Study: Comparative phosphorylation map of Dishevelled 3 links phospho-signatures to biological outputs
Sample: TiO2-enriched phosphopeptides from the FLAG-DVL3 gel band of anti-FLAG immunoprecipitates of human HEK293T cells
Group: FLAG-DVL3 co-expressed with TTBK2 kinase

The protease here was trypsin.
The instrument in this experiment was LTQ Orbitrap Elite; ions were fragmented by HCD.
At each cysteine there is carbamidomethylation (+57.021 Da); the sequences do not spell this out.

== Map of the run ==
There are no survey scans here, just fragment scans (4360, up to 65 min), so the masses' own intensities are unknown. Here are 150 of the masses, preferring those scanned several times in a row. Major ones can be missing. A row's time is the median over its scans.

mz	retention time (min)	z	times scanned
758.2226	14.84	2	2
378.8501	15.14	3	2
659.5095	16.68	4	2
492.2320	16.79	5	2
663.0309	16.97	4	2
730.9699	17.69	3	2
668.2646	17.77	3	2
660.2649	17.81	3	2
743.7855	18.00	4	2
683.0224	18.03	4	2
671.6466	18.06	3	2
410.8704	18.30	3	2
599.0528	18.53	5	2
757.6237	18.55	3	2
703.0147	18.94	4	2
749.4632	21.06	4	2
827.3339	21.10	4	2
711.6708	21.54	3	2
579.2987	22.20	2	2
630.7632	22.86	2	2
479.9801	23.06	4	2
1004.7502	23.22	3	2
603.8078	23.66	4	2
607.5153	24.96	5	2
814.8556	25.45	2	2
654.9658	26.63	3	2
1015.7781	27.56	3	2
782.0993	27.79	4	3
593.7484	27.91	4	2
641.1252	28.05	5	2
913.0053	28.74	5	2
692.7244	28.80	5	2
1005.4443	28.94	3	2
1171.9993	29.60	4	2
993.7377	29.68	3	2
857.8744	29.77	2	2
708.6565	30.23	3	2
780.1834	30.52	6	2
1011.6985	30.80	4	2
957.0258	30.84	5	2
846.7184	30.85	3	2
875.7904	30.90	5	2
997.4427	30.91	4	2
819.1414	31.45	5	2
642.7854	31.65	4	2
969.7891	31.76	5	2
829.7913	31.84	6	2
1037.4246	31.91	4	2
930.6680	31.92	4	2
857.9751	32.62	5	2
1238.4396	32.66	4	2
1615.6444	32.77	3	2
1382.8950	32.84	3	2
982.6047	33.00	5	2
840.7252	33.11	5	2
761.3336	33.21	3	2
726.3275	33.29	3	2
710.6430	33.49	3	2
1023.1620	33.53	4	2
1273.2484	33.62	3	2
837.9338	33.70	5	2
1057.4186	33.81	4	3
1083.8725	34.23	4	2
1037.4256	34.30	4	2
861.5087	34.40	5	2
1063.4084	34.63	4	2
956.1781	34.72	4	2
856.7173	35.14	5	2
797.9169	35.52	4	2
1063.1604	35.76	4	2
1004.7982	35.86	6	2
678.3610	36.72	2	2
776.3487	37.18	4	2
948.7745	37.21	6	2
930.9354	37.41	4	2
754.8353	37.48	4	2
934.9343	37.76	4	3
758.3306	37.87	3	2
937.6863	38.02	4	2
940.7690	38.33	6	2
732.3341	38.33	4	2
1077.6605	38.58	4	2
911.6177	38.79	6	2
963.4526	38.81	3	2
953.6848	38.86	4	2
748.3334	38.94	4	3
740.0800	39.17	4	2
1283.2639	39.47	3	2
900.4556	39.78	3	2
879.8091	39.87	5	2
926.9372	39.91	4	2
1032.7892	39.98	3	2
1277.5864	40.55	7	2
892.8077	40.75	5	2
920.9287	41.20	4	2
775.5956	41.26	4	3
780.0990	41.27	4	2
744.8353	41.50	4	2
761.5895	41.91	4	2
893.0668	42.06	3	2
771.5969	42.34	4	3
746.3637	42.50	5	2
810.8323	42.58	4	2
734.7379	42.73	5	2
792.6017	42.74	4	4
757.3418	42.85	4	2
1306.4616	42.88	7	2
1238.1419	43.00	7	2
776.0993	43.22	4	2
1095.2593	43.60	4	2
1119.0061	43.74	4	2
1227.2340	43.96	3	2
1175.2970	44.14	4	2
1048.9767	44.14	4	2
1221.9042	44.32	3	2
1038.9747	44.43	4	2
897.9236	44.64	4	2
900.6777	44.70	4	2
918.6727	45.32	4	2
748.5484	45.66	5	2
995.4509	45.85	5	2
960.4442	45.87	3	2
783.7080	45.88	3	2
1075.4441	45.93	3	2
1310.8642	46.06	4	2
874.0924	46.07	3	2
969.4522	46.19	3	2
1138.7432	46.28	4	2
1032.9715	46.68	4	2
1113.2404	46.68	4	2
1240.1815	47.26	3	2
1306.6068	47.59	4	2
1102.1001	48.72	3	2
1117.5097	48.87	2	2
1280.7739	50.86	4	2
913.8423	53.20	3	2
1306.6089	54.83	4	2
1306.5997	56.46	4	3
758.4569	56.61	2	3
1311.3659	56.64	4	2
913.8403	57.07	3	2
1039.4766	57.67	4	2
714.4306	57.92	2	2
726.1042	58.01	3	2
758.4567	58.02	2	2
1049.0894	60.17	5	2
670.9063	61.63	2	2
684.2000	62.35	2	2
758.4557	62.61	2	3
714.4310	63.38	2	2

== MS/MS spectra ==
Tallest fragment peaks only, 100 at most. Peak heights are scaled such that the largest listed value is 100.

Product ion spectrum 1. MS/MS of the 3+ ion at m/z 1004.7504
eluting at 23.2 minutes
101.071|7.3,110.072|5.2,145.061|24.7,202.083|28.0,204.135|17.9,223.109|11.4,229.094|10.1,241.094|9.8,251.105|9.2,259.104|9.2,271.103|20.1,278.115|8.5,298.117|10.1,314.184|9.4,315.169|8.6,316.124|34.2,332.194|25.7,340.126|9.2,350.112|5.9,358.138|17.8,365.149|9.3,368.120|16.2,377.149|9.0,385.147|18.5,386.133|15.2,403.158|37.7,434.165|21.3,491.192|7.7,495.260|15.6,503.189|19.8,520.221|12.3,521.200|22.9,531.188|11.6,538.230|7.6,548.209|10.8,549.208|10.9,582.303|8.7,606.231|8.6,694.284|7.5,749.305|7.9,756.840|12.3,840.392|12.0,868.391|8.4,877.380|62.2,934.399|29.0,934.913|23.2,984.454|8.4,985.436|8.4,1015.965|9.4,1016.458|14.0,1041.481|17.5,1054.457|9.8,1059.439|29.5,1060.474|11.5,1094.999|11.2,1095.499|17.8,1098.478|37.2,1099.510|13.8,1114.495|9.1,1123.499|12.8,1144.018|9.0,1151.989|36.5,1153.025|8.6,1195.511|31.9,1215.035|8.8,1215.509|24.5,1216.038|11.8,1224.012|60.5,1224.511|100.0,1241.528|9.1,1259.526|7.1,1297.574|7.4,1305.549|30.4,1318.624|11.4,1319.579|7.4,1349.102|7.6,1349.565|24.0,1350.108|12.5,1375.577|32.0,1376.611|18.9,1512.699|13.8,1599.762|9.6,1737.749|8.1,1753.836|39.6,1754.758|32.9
Likeliest peptide: SGGNSYGSGGASYNPGSHGGYGGGSGGGSSYQGK
Reliability: 99%
Annotated peaks: y_28(2+) M+1 1224.51, y_20(2+) 877.38, y_28(2+) 1224.01, b_5 403.16, y_13 1098.48, y_26(2+) 1151.99, b_4 316.12, y_16 1375.58, y_27(2+) 1195.51, y_29(2+) 1305.55, y_23(2+) 1059.44, y_21(2+) 934.40, b_3 202.08, y_3 332.19, b_2 145.06, y_28-NH3(2+) 1215.51, b_5-H2O 385.15, y_2 204.14, y_4 495.26, b_5-NH3 386.13, y_25(2+) 1123.50, y_17(2+) 756.84, y_9 840.39, int(SY-CO) 223.11, b_6-H2O 548.21, b_4-H2O 298.12, int(GGN) 229.09, int(GNS-H2O) 241.09, y_3-H2O 314.18, int(NSY) 365.15, int(GNS) 259.10, int(SY) 251.11, y_25-H2O(2+) 1114.50, y_3-NH3 315.17, int(YN) 278.12, y_20-H2O(2+) 868.39, y_11 984.45, Imm-Q 101.07, Imm-H 110.07

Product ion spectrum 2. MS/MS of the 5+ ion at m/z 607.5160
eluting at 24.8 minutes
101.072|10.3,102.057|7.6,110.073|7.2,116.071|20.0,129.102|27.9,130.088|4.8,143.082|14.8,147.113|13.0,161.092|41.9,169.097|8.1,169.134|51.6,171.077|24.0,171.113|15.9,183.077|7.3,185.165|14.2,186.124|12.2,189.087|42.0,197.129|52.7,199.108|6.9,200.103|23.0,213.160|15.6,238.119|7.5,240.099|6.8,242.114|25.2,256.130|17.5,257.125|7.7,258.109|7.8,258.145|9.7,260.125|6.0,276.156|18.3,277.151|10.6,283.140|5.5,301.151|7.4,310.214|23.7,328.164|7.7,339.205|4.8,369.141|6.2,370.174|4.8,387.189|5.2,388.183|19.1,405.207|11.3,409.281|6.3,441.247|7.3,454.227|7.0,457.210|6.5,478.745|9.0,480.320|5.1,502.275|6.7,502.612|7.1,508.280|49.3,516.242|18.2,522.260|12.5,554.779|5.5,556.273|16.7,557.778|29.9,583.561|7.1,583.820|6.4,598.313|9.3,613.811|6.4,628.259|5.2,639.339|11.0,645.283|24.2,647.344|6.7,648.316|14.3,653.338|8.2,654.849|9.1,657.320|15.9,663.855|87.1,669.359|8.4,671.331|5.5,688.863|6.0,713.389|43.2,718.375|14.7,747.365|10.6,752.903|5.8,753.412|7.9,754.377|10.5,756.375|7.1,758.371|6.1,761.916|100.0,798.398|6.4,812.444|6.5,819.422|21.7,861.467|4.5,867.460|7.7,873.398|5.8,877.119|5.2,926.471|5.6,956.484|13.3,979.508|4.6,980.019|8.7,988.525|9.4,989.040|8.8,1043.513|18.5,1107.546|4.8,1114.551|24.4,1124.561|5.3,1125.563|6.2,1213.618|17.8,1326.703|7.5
Likeliest peptide: STAQQELDGKPASPTPVIVASHTANKEEK
Reliability: 99%
Annotated peaks: y_14(2+) 761.92, y_12(2+) 663.86, int(PV) 197.13, int(PV-CO) 169.13, y_14(3+) 508.28, y_13(2+) 713.39, b_2 189.09, a_2 161.09, y_10(2+) 557.78, y_1-H2O 129.10, b_3-H2O 242.11, y_10 1114.55, b_6 645.28, b_2-H2O 171.08, int(PVI) 310.21, int(AQ) 200.10, y_7 819.42, b_4 388.18, y_9 1043.51, y_2 276.16, b_5 516.24, y_11 1213.62, int(PAS) 256.13, b_13(2+) 657.32, int(VA) 171.11, int(VI) 213.16, y_6 718.38, b_13-H2O(2+) 648.32, int(VI-CO) 185.17, y_8 956.48, y_1 147.11, y_9(2+) 522.26, int(GK) 186.12, y_11(3+) 405.21, b_15-H2O(2+) 747.37, Imm-Q 101.07, y_2-H2O 258.15, y_19(2+) 988.53, y_11-H2O(2+) 598.31, y_12-H2O(2+) 654.85, y_8(2+) 478.75, y_19-NH3(2+) 980.02, int(PA) 169.10, int(QE) 258.11, int(AQQ) 328.16, int(QQ) 257.13, Imm-E 102.06, int(PAS-H2O) 238.12, y_12 1326.70, int(TAQ) 301.15, Imm-H 110.07, b_15(2+) 756.38, int(PASPT) 454.23, int(PT) 199.11, int(QE-H2O) 240.10, y_15(2+) 812.44, b_12(2+) 613.81, int(PVIV) 409.28, b_7 758.37, b_3 260.13, b_8 873.40, int(TAQ-H2O) 283.14, b_26(3+) 877.12, y_3-H2O 387.19, b_6-NH3 628.26, int(PVIVA) 480.32, y_1-NH3 130.09, b_4-H2O 370.17

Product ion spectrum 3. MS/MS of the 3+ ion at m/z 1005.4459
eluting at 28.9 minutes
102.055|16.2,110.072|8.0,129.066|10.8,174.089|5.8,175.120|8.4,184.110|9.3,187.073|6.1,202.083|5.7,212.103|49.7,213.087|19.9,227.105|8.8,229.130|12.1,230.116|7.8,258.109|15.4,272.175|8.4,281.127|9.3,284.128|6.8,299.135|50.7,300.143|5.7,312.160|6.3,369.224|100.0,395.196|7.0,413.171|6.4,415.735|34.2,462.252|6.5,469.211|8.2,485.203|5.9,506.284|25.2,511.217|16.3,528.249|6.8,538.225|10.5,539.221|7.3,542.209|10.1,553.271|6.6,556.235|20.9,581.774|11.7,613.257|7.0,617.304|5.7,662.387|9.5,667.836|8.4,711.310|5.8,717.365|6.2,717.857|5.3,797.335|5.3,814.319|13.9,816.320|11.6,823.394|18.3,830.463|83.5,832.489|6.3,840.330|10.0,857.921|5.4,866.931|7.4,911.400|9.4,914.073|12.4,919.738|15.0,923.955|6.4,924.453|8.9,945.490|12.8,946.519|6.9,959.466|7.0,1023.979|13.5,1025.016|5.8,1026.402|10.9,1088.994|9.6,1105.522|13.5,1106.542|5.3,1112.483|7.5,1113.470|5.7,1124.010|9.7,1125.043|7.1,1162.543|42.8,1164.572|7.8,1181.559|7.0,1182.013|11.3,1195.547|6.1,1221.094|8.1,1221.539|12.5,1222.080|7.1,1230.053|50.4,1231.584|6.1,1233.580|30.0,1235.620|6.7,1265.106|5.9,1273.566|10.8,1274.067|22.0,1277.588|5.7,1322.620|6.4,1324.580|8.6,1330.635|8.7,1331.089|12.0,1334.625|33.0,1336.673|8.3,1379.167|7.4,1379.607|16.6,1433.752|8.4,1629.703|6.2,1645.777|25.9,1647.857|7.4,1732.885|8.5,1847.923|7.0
Likeliest peptide: AGEPNSPDAEEANSPDVTAGCDPAGVHPPR
Reliability: 99%
Annotated peaks: y_3 369.22, y_8 830.46, int(PNS) 299.14, y_24(2+) 1230.05, int(PN) 212.10, y_11 1162.54, y_8(2+) 415.74, y_13 1334.63, y_12 1233.58, y_16 1645.78, y_4 506.28, y_25(2+) M+1 1274.07, b_6 556.24, int(PD) 213.09, y_16(2+) 823.39, int(PNSPD) 511.22, Imm-E 102.06, b_3 258.11, y_27(3+) 919.74, y_20(2+) 1023.98, y_10 1105.52, y_9 945.49, y_24-NH3(2+) 1221.54, y_11(2+) 581.77, y_25(2+) 1273.57, b_2 129.07, b_6-H2O 538.23, int(PDAEE) 542.21, y_22(2+) 1124.01, int(PN-CO) 184.11, int(PNS-H2O) 281.13, int(EP) 227.11, y_1 175.12, y_2 272.18, b_5 469.21, Imm-H 110.07, a_3 230.12, y_10(2+) 553.27, int(PDAE) 413.17, int(GE) 187.07, int(NS-CO) 174.09, int(NS) 202.08, y_12(2+) 617.30

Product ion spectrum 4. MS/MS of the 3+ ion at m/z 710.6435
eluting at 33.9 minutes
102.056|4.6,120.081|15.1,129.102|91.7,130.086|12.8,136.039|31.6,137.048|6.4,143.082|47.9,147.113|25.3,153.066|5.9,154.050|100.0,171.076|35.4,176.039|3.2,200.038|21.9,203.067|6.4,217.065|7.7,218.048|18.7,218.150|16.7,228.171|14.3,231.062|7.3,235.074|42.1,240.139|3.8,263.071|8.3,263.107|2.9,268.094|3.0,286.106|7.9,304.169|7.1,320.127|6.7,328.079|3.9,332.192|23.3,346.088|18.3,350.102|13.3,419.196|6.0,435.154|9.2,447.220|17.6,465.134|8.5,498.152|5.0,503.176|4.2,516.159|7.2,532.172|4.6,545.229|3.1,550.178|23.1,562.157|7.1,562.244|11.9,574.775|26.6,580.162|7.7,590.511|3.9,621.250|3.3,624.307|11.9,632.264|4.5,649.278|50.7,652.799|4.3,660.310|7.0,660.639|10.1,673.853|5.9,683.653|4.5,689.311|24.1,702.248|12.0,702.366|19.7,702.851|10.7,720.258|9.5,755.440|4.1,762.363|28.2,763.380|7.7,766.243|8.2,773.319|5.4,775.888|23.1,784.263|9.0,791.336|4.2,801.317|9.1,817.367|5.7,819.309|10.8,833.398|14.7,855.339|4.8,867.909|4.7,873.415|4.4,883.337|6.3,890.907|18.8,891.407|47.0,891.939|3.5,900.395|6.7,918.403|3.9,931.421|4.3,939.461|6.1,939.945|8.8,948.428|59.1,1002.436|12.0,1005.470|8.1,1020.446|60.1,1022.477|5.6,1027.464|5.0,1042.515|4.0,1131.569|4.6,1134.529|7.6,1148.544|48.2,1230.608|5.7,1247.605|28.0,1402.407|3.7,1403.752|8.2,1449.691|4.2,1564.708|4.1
Likeliest peptide: SM(+15.99)DDDFGVVKEEISDDNAK
Reliability: 99%
Annotated peaks: y_1-H2O 129.10, y_9 1020.45, y_17(2+) 948.43, y_6 649.28, y_10 1148.54, y_8 891.41, b_2 235.07, b_2-CH4SO 171.08, y_7 762.36, y_11 1247.61, y_10(2+) 574.78, y_1 147.11, parent-CH4SO(3+) 689.31, y_3 332.19, y_14(2+) 775.89, y_16(2+) 890.91, int(DDD) 346.09, y_4 447.22, y_2 218.15, Imm-F 120.08, y_15(2+) 833.40, int(VK) 228.17, b_3 350.10, y_1-NH3 130.09, y_9-H2O 1002.44, y_11(2+) 624.31, y_5 562.24, int(DDFG) 435.15, int(M(+15.99)D) 263.07, b_3-CH4SO 286.11, b_2-H2O 217.07, int(DD) 231.06, b_5-CH4SO 516.16, int(SD) 203.07, int(DFGV) 419.20, Imm-E 102.06

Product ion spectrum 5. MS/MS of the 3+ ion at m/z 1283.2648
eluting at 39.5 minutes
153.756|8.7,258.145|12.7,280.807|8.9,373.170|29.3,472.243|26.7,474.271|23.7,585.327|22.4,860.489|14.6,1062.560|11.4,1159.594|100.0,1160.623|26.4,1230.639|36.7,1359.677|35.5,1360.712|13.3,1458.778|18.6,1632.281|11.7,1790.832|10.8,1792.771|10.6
Likeliest peptide: VDTGVILEEGELKDDGEDSEMQVEAPSDSSVIAQQK
Reliability: 90%
Annotated peaks: y_11 1159.59, y_12 1230.64, y_13 1359.68, b_4 373.17, b_5 472.24, y_4 474.27, b_6 585.33, y_14 1458.78, y_8 860.49, y_2-NH3 258.15, y_10 1062.56

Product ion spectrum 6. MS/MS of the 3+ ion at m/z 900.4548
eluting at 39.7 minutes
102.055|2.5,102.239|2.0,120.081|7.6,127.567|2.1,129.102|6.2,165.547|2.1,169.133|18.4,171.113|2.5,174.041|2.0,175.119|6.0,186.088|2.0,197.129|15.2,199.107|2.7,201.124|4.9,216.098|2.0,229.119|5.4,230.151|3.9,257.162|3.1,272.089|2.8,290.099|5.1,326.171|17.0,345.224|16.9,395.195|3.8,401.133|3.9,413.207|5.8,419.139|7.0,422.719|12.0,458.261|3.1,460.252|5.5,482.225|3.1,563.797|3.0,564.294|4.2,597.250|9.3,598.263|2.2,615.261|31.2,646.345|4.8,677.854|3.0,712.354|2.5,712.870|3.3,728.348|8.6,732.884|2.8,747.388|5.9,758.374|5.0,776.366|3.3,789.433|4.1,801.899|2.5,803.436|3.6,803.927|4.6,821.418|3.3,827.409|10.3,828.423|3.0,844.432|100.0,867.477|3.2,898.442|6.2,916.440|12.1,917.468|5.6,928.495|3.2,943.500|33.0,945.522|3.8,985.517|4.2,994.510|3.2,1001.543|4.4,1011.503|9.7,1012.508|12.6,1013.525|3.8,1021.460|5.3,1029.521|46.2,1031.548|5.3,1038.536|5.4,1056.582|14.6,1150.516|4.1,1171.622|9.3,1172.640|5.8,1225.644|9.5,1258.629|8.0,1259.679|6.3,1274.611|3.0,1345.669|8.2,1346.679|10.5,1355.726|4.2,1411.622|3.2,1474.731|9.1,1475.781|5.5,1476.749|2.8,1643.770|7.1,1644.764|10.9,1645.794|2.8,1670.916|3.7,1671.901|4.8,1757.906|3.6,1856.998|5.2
Likeliest peptide: TKVENGEGTIPVESSDIVPTWDGIR
Reliability: 99%
Annotated peaks: y_7 844.43, b_10 1029.52, y_8 943.50, int(PVESSD) 615.26, int(PV-CO) 169.13, int(PVE) 326.17, y_3 345.22, int(PV) 197.13, y_9 1056.58, b_10-NH3 1012.51, b_9 916.44, y_7(2+) 422.72, b_16 M+1 1644.76, y_12 M+1 1346.68, y_7-NH3 827.41, b_10-H2O 1011.50, b_12 1225.64, y_10 1171.62, y_13 1474.73, y_12 1345.67, y_11 1258.63, b_16 1643.77, int(ESSD) 419.14, b_9-H2O 898.44, y_1 175.12, y_6 747.39, y_4 460.25, int(VE) 229.12, int(SSD) 290.10, b_7 758.37, int(VE-CO) 201.12, b_11(2+) M+1 564.29, b_2 230.15, b_4 458.26, b_11(2+) 563.80, b_13(2+) 677.85, int(SSD-H2O) 272.09, int(PT) 199.11, int(GI) 171.11, Imm-E 102.06, b_14-H2O(2+) 712.35

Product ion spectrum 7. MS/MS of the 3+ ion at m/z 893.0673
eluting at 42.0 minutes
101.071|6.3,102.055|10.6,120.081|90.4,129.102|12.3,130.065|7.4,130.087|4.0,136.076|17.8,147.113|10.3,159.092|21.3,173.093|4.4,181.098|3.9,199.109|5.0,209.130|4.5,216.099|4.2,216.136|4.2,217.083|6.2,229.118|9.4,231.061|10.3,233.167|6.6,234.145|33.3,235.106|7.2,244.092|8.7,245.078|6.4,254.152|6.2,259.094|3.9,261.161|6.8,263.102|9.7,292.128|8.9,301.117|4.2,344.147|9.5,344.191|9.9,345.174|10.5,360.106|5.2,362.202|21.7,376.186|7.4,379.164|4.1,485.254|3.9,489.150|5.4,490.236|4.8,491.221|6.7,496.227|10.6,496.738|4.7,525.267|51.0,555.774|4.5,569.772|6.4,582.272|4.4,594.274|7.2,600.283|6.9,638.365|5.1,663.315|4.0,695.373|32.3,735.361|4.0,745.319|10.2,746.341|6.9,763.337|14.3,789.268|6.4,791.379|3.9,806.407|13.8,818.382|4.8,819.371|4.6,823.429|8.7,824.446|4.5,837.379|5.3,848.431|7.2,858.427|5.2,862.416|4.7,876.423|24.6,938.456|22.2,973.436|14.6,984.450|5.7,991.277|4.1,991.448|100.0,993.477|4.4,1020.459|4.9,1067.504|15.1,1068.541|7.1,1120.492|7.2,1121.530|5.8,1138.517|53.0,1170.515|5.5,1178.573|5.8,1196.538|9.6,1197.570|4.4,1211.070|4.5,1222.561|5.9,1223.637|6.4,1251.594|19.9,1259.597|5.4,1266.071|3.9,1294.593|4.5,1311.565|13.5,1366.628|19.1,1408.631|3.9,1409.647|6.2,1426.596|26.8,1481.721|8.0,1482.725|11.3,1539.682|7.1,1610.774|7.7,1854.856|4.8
Likeliest peptide: EAQRDYLDFLDDEEDQGIYQSK
Reliability: 99%
Annotated peaks: b_8 991.45, Imm-F 120.08, b_9 1138.52, y_4 525.27, y_2 234.15, y_6 695.37, y_12 1426.60, b_7 876.42, y_8 938.46, y_3 362.20, b_10 1251.59, b_11 1366.63, Imm-Y 136.08, y_9 1067.50, b_8-H2O 973.44, b_6 763.34, y_7-NH3 806.41, y_11 1311.57, y_1-H2O 129.10, a_1 102.06, b_8(2+) 496.23, y_3-NH3 345.17, int(DD) 231.06, y_1 147.11, b_6-H2O 745.32, y_3-H2O 344.19, int(DF) 263.10, y_10 1196.54, int(LDD) 344.15, int(LD) 229.12, b_5-NH3(2+) 292.13, int(DQ) 244.09, y_7 823.43, int(LDF) 376.19, int(DF-CO) 235.11, a_7 848.43, b_9-H2O 1120.49, y_13 1539.68, int(FL) 261.16, int(FL-CO) 233.17, int(DE) 245.08, Imm-Q 101.07, int(DE-CO) 217.08, int(DDEE) 489.15, int(DDE) 360.11, a_2 173.09, int(DQG) 301.12, y_2-H2O 216.14, int(QS) 216.10, int(YQS) 379.16, y_1-NH3 130.09, int(EE) 259.09, y_21-NH3(2+) 1266.07, b_4 485.25

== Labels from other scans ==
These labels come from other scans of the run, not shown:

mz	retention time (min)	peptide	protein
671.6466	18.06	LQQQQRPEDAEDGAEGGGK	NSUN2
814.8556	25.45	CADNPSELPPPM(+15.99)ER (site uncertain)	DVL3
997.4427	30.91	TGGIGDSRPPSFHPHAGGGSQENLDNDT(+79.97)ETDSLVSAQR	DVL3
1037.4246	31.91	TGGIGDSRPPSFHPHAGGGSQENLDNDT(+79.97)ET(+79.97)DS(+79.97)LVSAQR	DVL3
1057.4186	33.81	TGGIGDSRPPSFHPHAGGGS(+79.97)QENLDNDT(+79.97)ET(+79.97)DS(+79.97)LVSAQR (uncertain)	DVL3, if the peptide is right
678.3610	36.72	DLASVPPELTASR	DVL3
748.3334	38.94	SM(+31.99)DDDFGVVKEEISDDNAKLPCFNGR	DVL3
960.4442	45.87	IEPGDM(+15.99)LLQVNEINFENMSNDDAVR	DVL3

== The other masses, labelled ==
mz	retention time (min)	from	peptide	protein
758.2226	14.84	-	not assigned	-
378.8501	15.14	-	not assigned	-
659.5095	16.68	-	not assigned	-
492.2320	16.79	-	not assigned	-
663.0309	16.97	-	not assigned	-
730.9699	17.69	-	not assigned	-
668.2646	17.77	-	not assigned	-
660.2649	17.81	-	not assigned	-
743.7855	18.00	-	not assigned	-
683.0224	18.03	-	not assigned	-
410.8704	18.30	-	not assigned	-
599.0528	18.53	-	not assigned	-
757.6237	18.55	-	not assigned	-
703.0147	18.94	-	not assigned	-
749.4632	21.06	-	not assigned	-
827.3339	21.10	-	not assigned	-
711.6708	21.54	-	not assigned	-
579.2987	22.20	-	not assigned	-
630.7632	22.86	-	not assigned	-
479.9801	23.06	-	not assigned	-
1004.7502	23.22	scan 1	SGGNSYGSGGASYNPGSHGGYGGGSGGGSSYQGK	ILF3
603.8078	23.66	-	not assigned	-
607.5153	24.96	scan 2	STAQQELDGKPASPTPVIVASHTANKEEK	COPB2
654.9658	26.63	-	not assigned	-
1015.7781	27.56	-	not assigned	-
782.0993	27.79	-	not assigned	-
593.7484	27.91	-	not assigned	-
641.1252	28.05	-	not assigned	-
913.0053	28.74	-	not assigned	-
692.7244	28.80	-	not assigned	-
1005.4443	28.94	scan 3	AGEPNSPDAEEANSPDVTAGCDPAGVHPPR	NSUN2
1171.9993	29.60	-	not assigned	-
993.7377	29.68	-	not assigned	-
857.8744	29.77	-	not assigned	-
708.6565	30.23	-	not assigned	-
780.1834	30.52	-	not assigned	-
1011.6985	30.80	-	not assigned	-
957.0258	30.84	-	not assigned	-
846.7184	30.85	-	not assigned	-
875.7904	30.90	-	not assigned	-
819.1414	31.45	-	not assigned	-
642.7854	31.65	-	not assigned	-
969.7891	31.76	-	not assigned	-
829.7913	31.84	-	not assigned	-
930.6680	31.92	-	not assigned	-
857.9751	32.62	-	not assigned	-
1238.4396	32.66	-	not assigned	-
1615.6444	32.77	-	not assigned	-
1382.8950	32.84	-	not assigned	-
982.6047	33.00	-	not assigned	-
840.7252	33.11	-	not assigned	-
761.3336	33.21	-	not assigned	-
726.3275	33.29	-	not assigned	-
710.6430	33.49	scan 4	SM(+15.99)DDDFGVVKEEISDDNAK	DVL3
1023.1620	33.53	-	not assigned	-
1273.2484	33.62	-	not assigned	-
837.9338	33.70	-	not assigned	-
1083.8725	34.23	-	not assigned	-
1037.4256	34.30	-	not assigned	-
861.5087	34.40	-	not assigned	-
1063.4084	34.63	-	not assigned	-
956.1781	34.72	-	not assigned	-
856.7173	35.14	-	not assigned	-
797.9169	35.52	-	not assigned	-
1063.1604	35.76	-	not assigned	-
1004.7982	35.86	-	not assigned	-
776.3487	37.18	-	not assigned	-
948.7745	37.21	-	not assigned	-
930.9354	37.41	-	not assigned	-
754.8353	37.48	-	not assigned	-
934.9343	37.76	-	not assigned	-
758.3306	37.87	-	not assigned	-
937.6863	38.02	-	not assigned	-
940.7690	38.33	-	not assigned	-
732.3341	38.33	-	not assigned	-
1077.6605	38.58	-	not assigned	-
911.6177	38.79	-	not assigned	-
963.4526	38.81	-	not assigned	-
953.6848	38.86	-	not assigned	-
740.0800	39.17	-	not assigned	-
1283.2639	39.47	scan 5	VDTGVILEEGELKDDGEDSEMQVEAPSDSSVIAQQK	CPSF2
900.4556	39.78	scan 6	TKVENGEGTIPVESSDIVPTWDGIR	ADAR
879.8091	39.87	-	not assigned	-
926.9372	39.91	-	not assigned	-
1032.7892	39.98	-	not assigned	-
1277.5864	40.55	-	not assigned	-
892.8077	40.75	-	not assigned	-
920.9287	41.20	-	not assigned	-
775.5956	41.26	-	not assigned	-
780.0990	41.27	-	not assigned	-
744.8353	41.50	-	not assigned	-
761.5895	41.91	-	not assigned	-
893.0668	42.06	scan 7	EAQRDYLDFLDDEEDQGIYQSK	MCM3
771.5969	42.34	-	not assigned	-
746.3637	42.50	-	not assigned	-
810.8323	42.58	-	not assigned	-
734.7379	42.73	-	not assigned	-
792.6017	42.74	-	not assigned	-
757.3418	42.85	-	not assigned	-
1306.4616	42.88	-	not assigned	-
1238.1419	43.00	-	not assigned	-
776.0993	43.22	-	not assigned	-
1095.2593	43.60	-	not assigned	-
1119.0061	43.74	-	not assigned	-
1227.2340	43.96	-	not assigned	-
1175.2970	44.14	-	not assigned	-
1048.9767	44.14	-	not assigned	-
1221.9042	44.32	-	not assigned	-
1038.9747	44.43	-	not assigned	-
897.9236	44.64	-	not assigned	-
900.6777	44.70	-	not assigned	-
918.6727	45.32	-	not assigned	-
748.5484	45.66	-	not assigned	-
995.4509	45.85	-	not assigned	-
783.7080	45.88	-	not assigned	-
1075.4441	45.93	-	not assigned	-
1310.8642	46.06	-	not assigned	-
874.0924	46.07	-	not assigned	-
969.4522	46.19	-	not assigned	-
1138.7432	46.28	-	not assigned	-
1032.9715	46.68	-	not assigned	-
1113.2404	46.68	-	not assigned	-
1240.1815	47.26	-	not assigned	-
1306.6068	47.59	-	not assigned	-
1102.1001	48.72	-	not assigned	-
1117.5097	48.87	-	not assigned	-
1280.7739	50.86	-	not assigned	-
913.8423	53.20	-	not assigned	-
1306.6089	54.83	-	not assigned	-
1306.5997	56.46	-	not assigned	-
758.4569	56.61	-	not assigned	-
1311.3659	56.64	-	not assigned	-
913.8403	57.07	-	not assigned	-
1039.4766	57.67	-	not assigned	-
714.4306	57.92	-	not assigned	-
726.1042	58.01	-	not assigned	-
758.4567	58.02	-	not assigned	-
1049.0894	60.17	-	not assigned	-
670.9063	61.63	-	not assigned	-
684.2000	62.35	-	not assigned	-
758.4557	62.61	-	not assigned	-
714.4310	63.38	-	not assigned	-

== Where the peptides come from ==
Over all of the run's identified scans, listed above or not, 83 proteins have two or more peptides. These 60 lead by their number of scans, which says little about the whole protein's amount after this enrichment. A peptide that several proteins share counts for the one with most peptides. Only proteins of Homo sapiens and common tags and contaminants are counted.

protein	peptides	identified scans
Segment polarity protein dishevelled homolog DVL-3 (DVL3, Q92997)	66	117
Heterogeneous nuclear ribonucleoprotein U-like protein 1 (HNRNPUL1, Q9BUJ2)	16	21
Cell division cycle 5-like protein (CDC5L, Q99459)	18	19
RNA cytosine C(5)-methyltransferase NSUN2 (NSUN2, Q08J23)	12	17
Staphylococcal nuclease domain-containing protein 1 (SND1, Q7KZF4)	13	16
DNA replication licensing factor MCM3 (MCM3, P25205)	12	16
Endoplasmin (HSP90B1, P14625)	9	10
Peptidyl-prolyl cis-trans isomerase G (PPIG, Q13427)	9	9
Nucleolin (NCL, P19338)	9	9
Eukaryotic translation initiation factor 3 subunit C (EIF3C, Q99613)	8	9
Chymotrypsinogen A (P00766, Bos taurus), a common contaminant	8	8
Coatomer subunit beta' (COPB2, P35606)	5	8
YTH domain-containing protein 1 (YTHDC1, Q96MU7)	7	7
RNA-binding protein FUS (FUS, P35637)	6	7
DNA replication licensing factor MCM6 (MCM6, Q14566)	6	7
Keratin, type I cytoskeletal 9 (KRT9, P35527), a common contaminant	6	6
Pre-mRNA-processing factor 6 (PRPF6, O94906)	6	6
Lon protease homolog, mitochondrial (LONP1, P36776)	6	6
DNA ligase 3 (LIG3, P49916)	6	6
N-alpha-acetyltransferase 15, NatA auxiliary subunit (NAA15, Q9BXJ9)	5	6
Transcription intermediary factor 1-beta (TRIM28, Q13263)	5	6
ATP-dependent DNA/RNA helicase DHX36 (DHX36, Q9H2U1)	5	6
SRSF protein kinase 1 (SRPK1, Q96SB4)	4	6
26S proteasome non-ATPase regulatory subunit 2 (PSMD2, Q13200)	3	6
Exportin-2 (CSE1L, P55060)	5	5
Keratin, type I cytoskeletal 10 (KRT10, P13645), a common contaminant	5	5
DNA replication licensing factor MCM4 (MCM4, P33991)	5	5
Keratin, type II cytoskeletal 2 epidermal (KRT2, P35908), a common contaminant	5	5
Keratin, type II cytoskeletal 1 (KRT1, P04264), a common contaminant	5	5
Albumin (ALB, P02769, Bos taurus), a common contaminant	5	5
Interleukin enhancer-binding factor 3 (ILF3, Q12906)	4	5
General transcription factor 3C polypeptide 3 (GTF3C3, Q9Y5Q9)	4	5
Cleavage and polyadenylation specificity factor subunit 2 (CPSF2, Q9P2I0)	3	5
Double-stranded RNA-specific adenosine deaminase (ADAR, P55265)	3	5
RNA-binding protein 15 (RBM15, Q96T37)	4	4
ATP-binding cassette sub-family F member 1 (ABCF1, Q8NE71)	4	4
RNA-binding protein EWS (EWSR1, Q01844)	4	4
Lymphoid-specific helicase (HELLS, Q9NRZ9)	4	4
Kinesin-like protein KIF2A (KIF2A, O00139)	4	4
Poly [ADP-ribose] polymerase 1 (PARP1, P09874)	4	4
Zinc phosphodiesterase ELAC protein 2 (ELAC2, Q9BQ52)	4	4
C-1-tetrahydrofolate synthase, cytoplasmic (MTHFD1, P11586)	4	4
Elongin-A (ELOA, Q14241)	4	4
Nucleolar protein 14 (NOP14, P78316)	3	4
Probable ATP-dependent RNA helicase DDX10 (DDX10, Q13206)	3	3
Neutral alpha-glucosidase AB (GANAB, Q14697)	3	3
ATP-dependent RNA helicase DDX54 (DDX54, Q8TDD1)	3	3
Probable ATP-dependent RNA helicase DDX23 (DDX23, Q9BUQ8)	3	3
Exosome complex component 10 (EXOSC10, Q01780)	3	3
Eukaryotic translation initiation factor 4 gamma 2 (EIF4G2, P78344)	3	3
Zinc finger CCHC domain-containing protein 8 (ZCCHC8, Q6NZY4)	3	3
Monocarboxylate transporter 1 (SLC16A1, P53985)	3	3
AP-2 complex subunit beta (AP2B1, P63010)	3	3
Coatomer subunit beta (COPB1, P53618)	3	3
Heat shock 70 kDa protein 4 (HSPA4, P34932)	3	3
Trypsin (P00761, Sus scrofa), a common contaminant	3	3
AMP deaminase 2 (AMPD2, Q01433)	2	3
Nucleolar RNA helicase 2 (DDX21, Q9NR30)	2	3
Heterogeneous nuclear ribonucleoprotein U (HNRNPU, Q00839)	2	2
LIM domain and actin-binding protein 1 (LIMA1, Q9UHB6)	2	2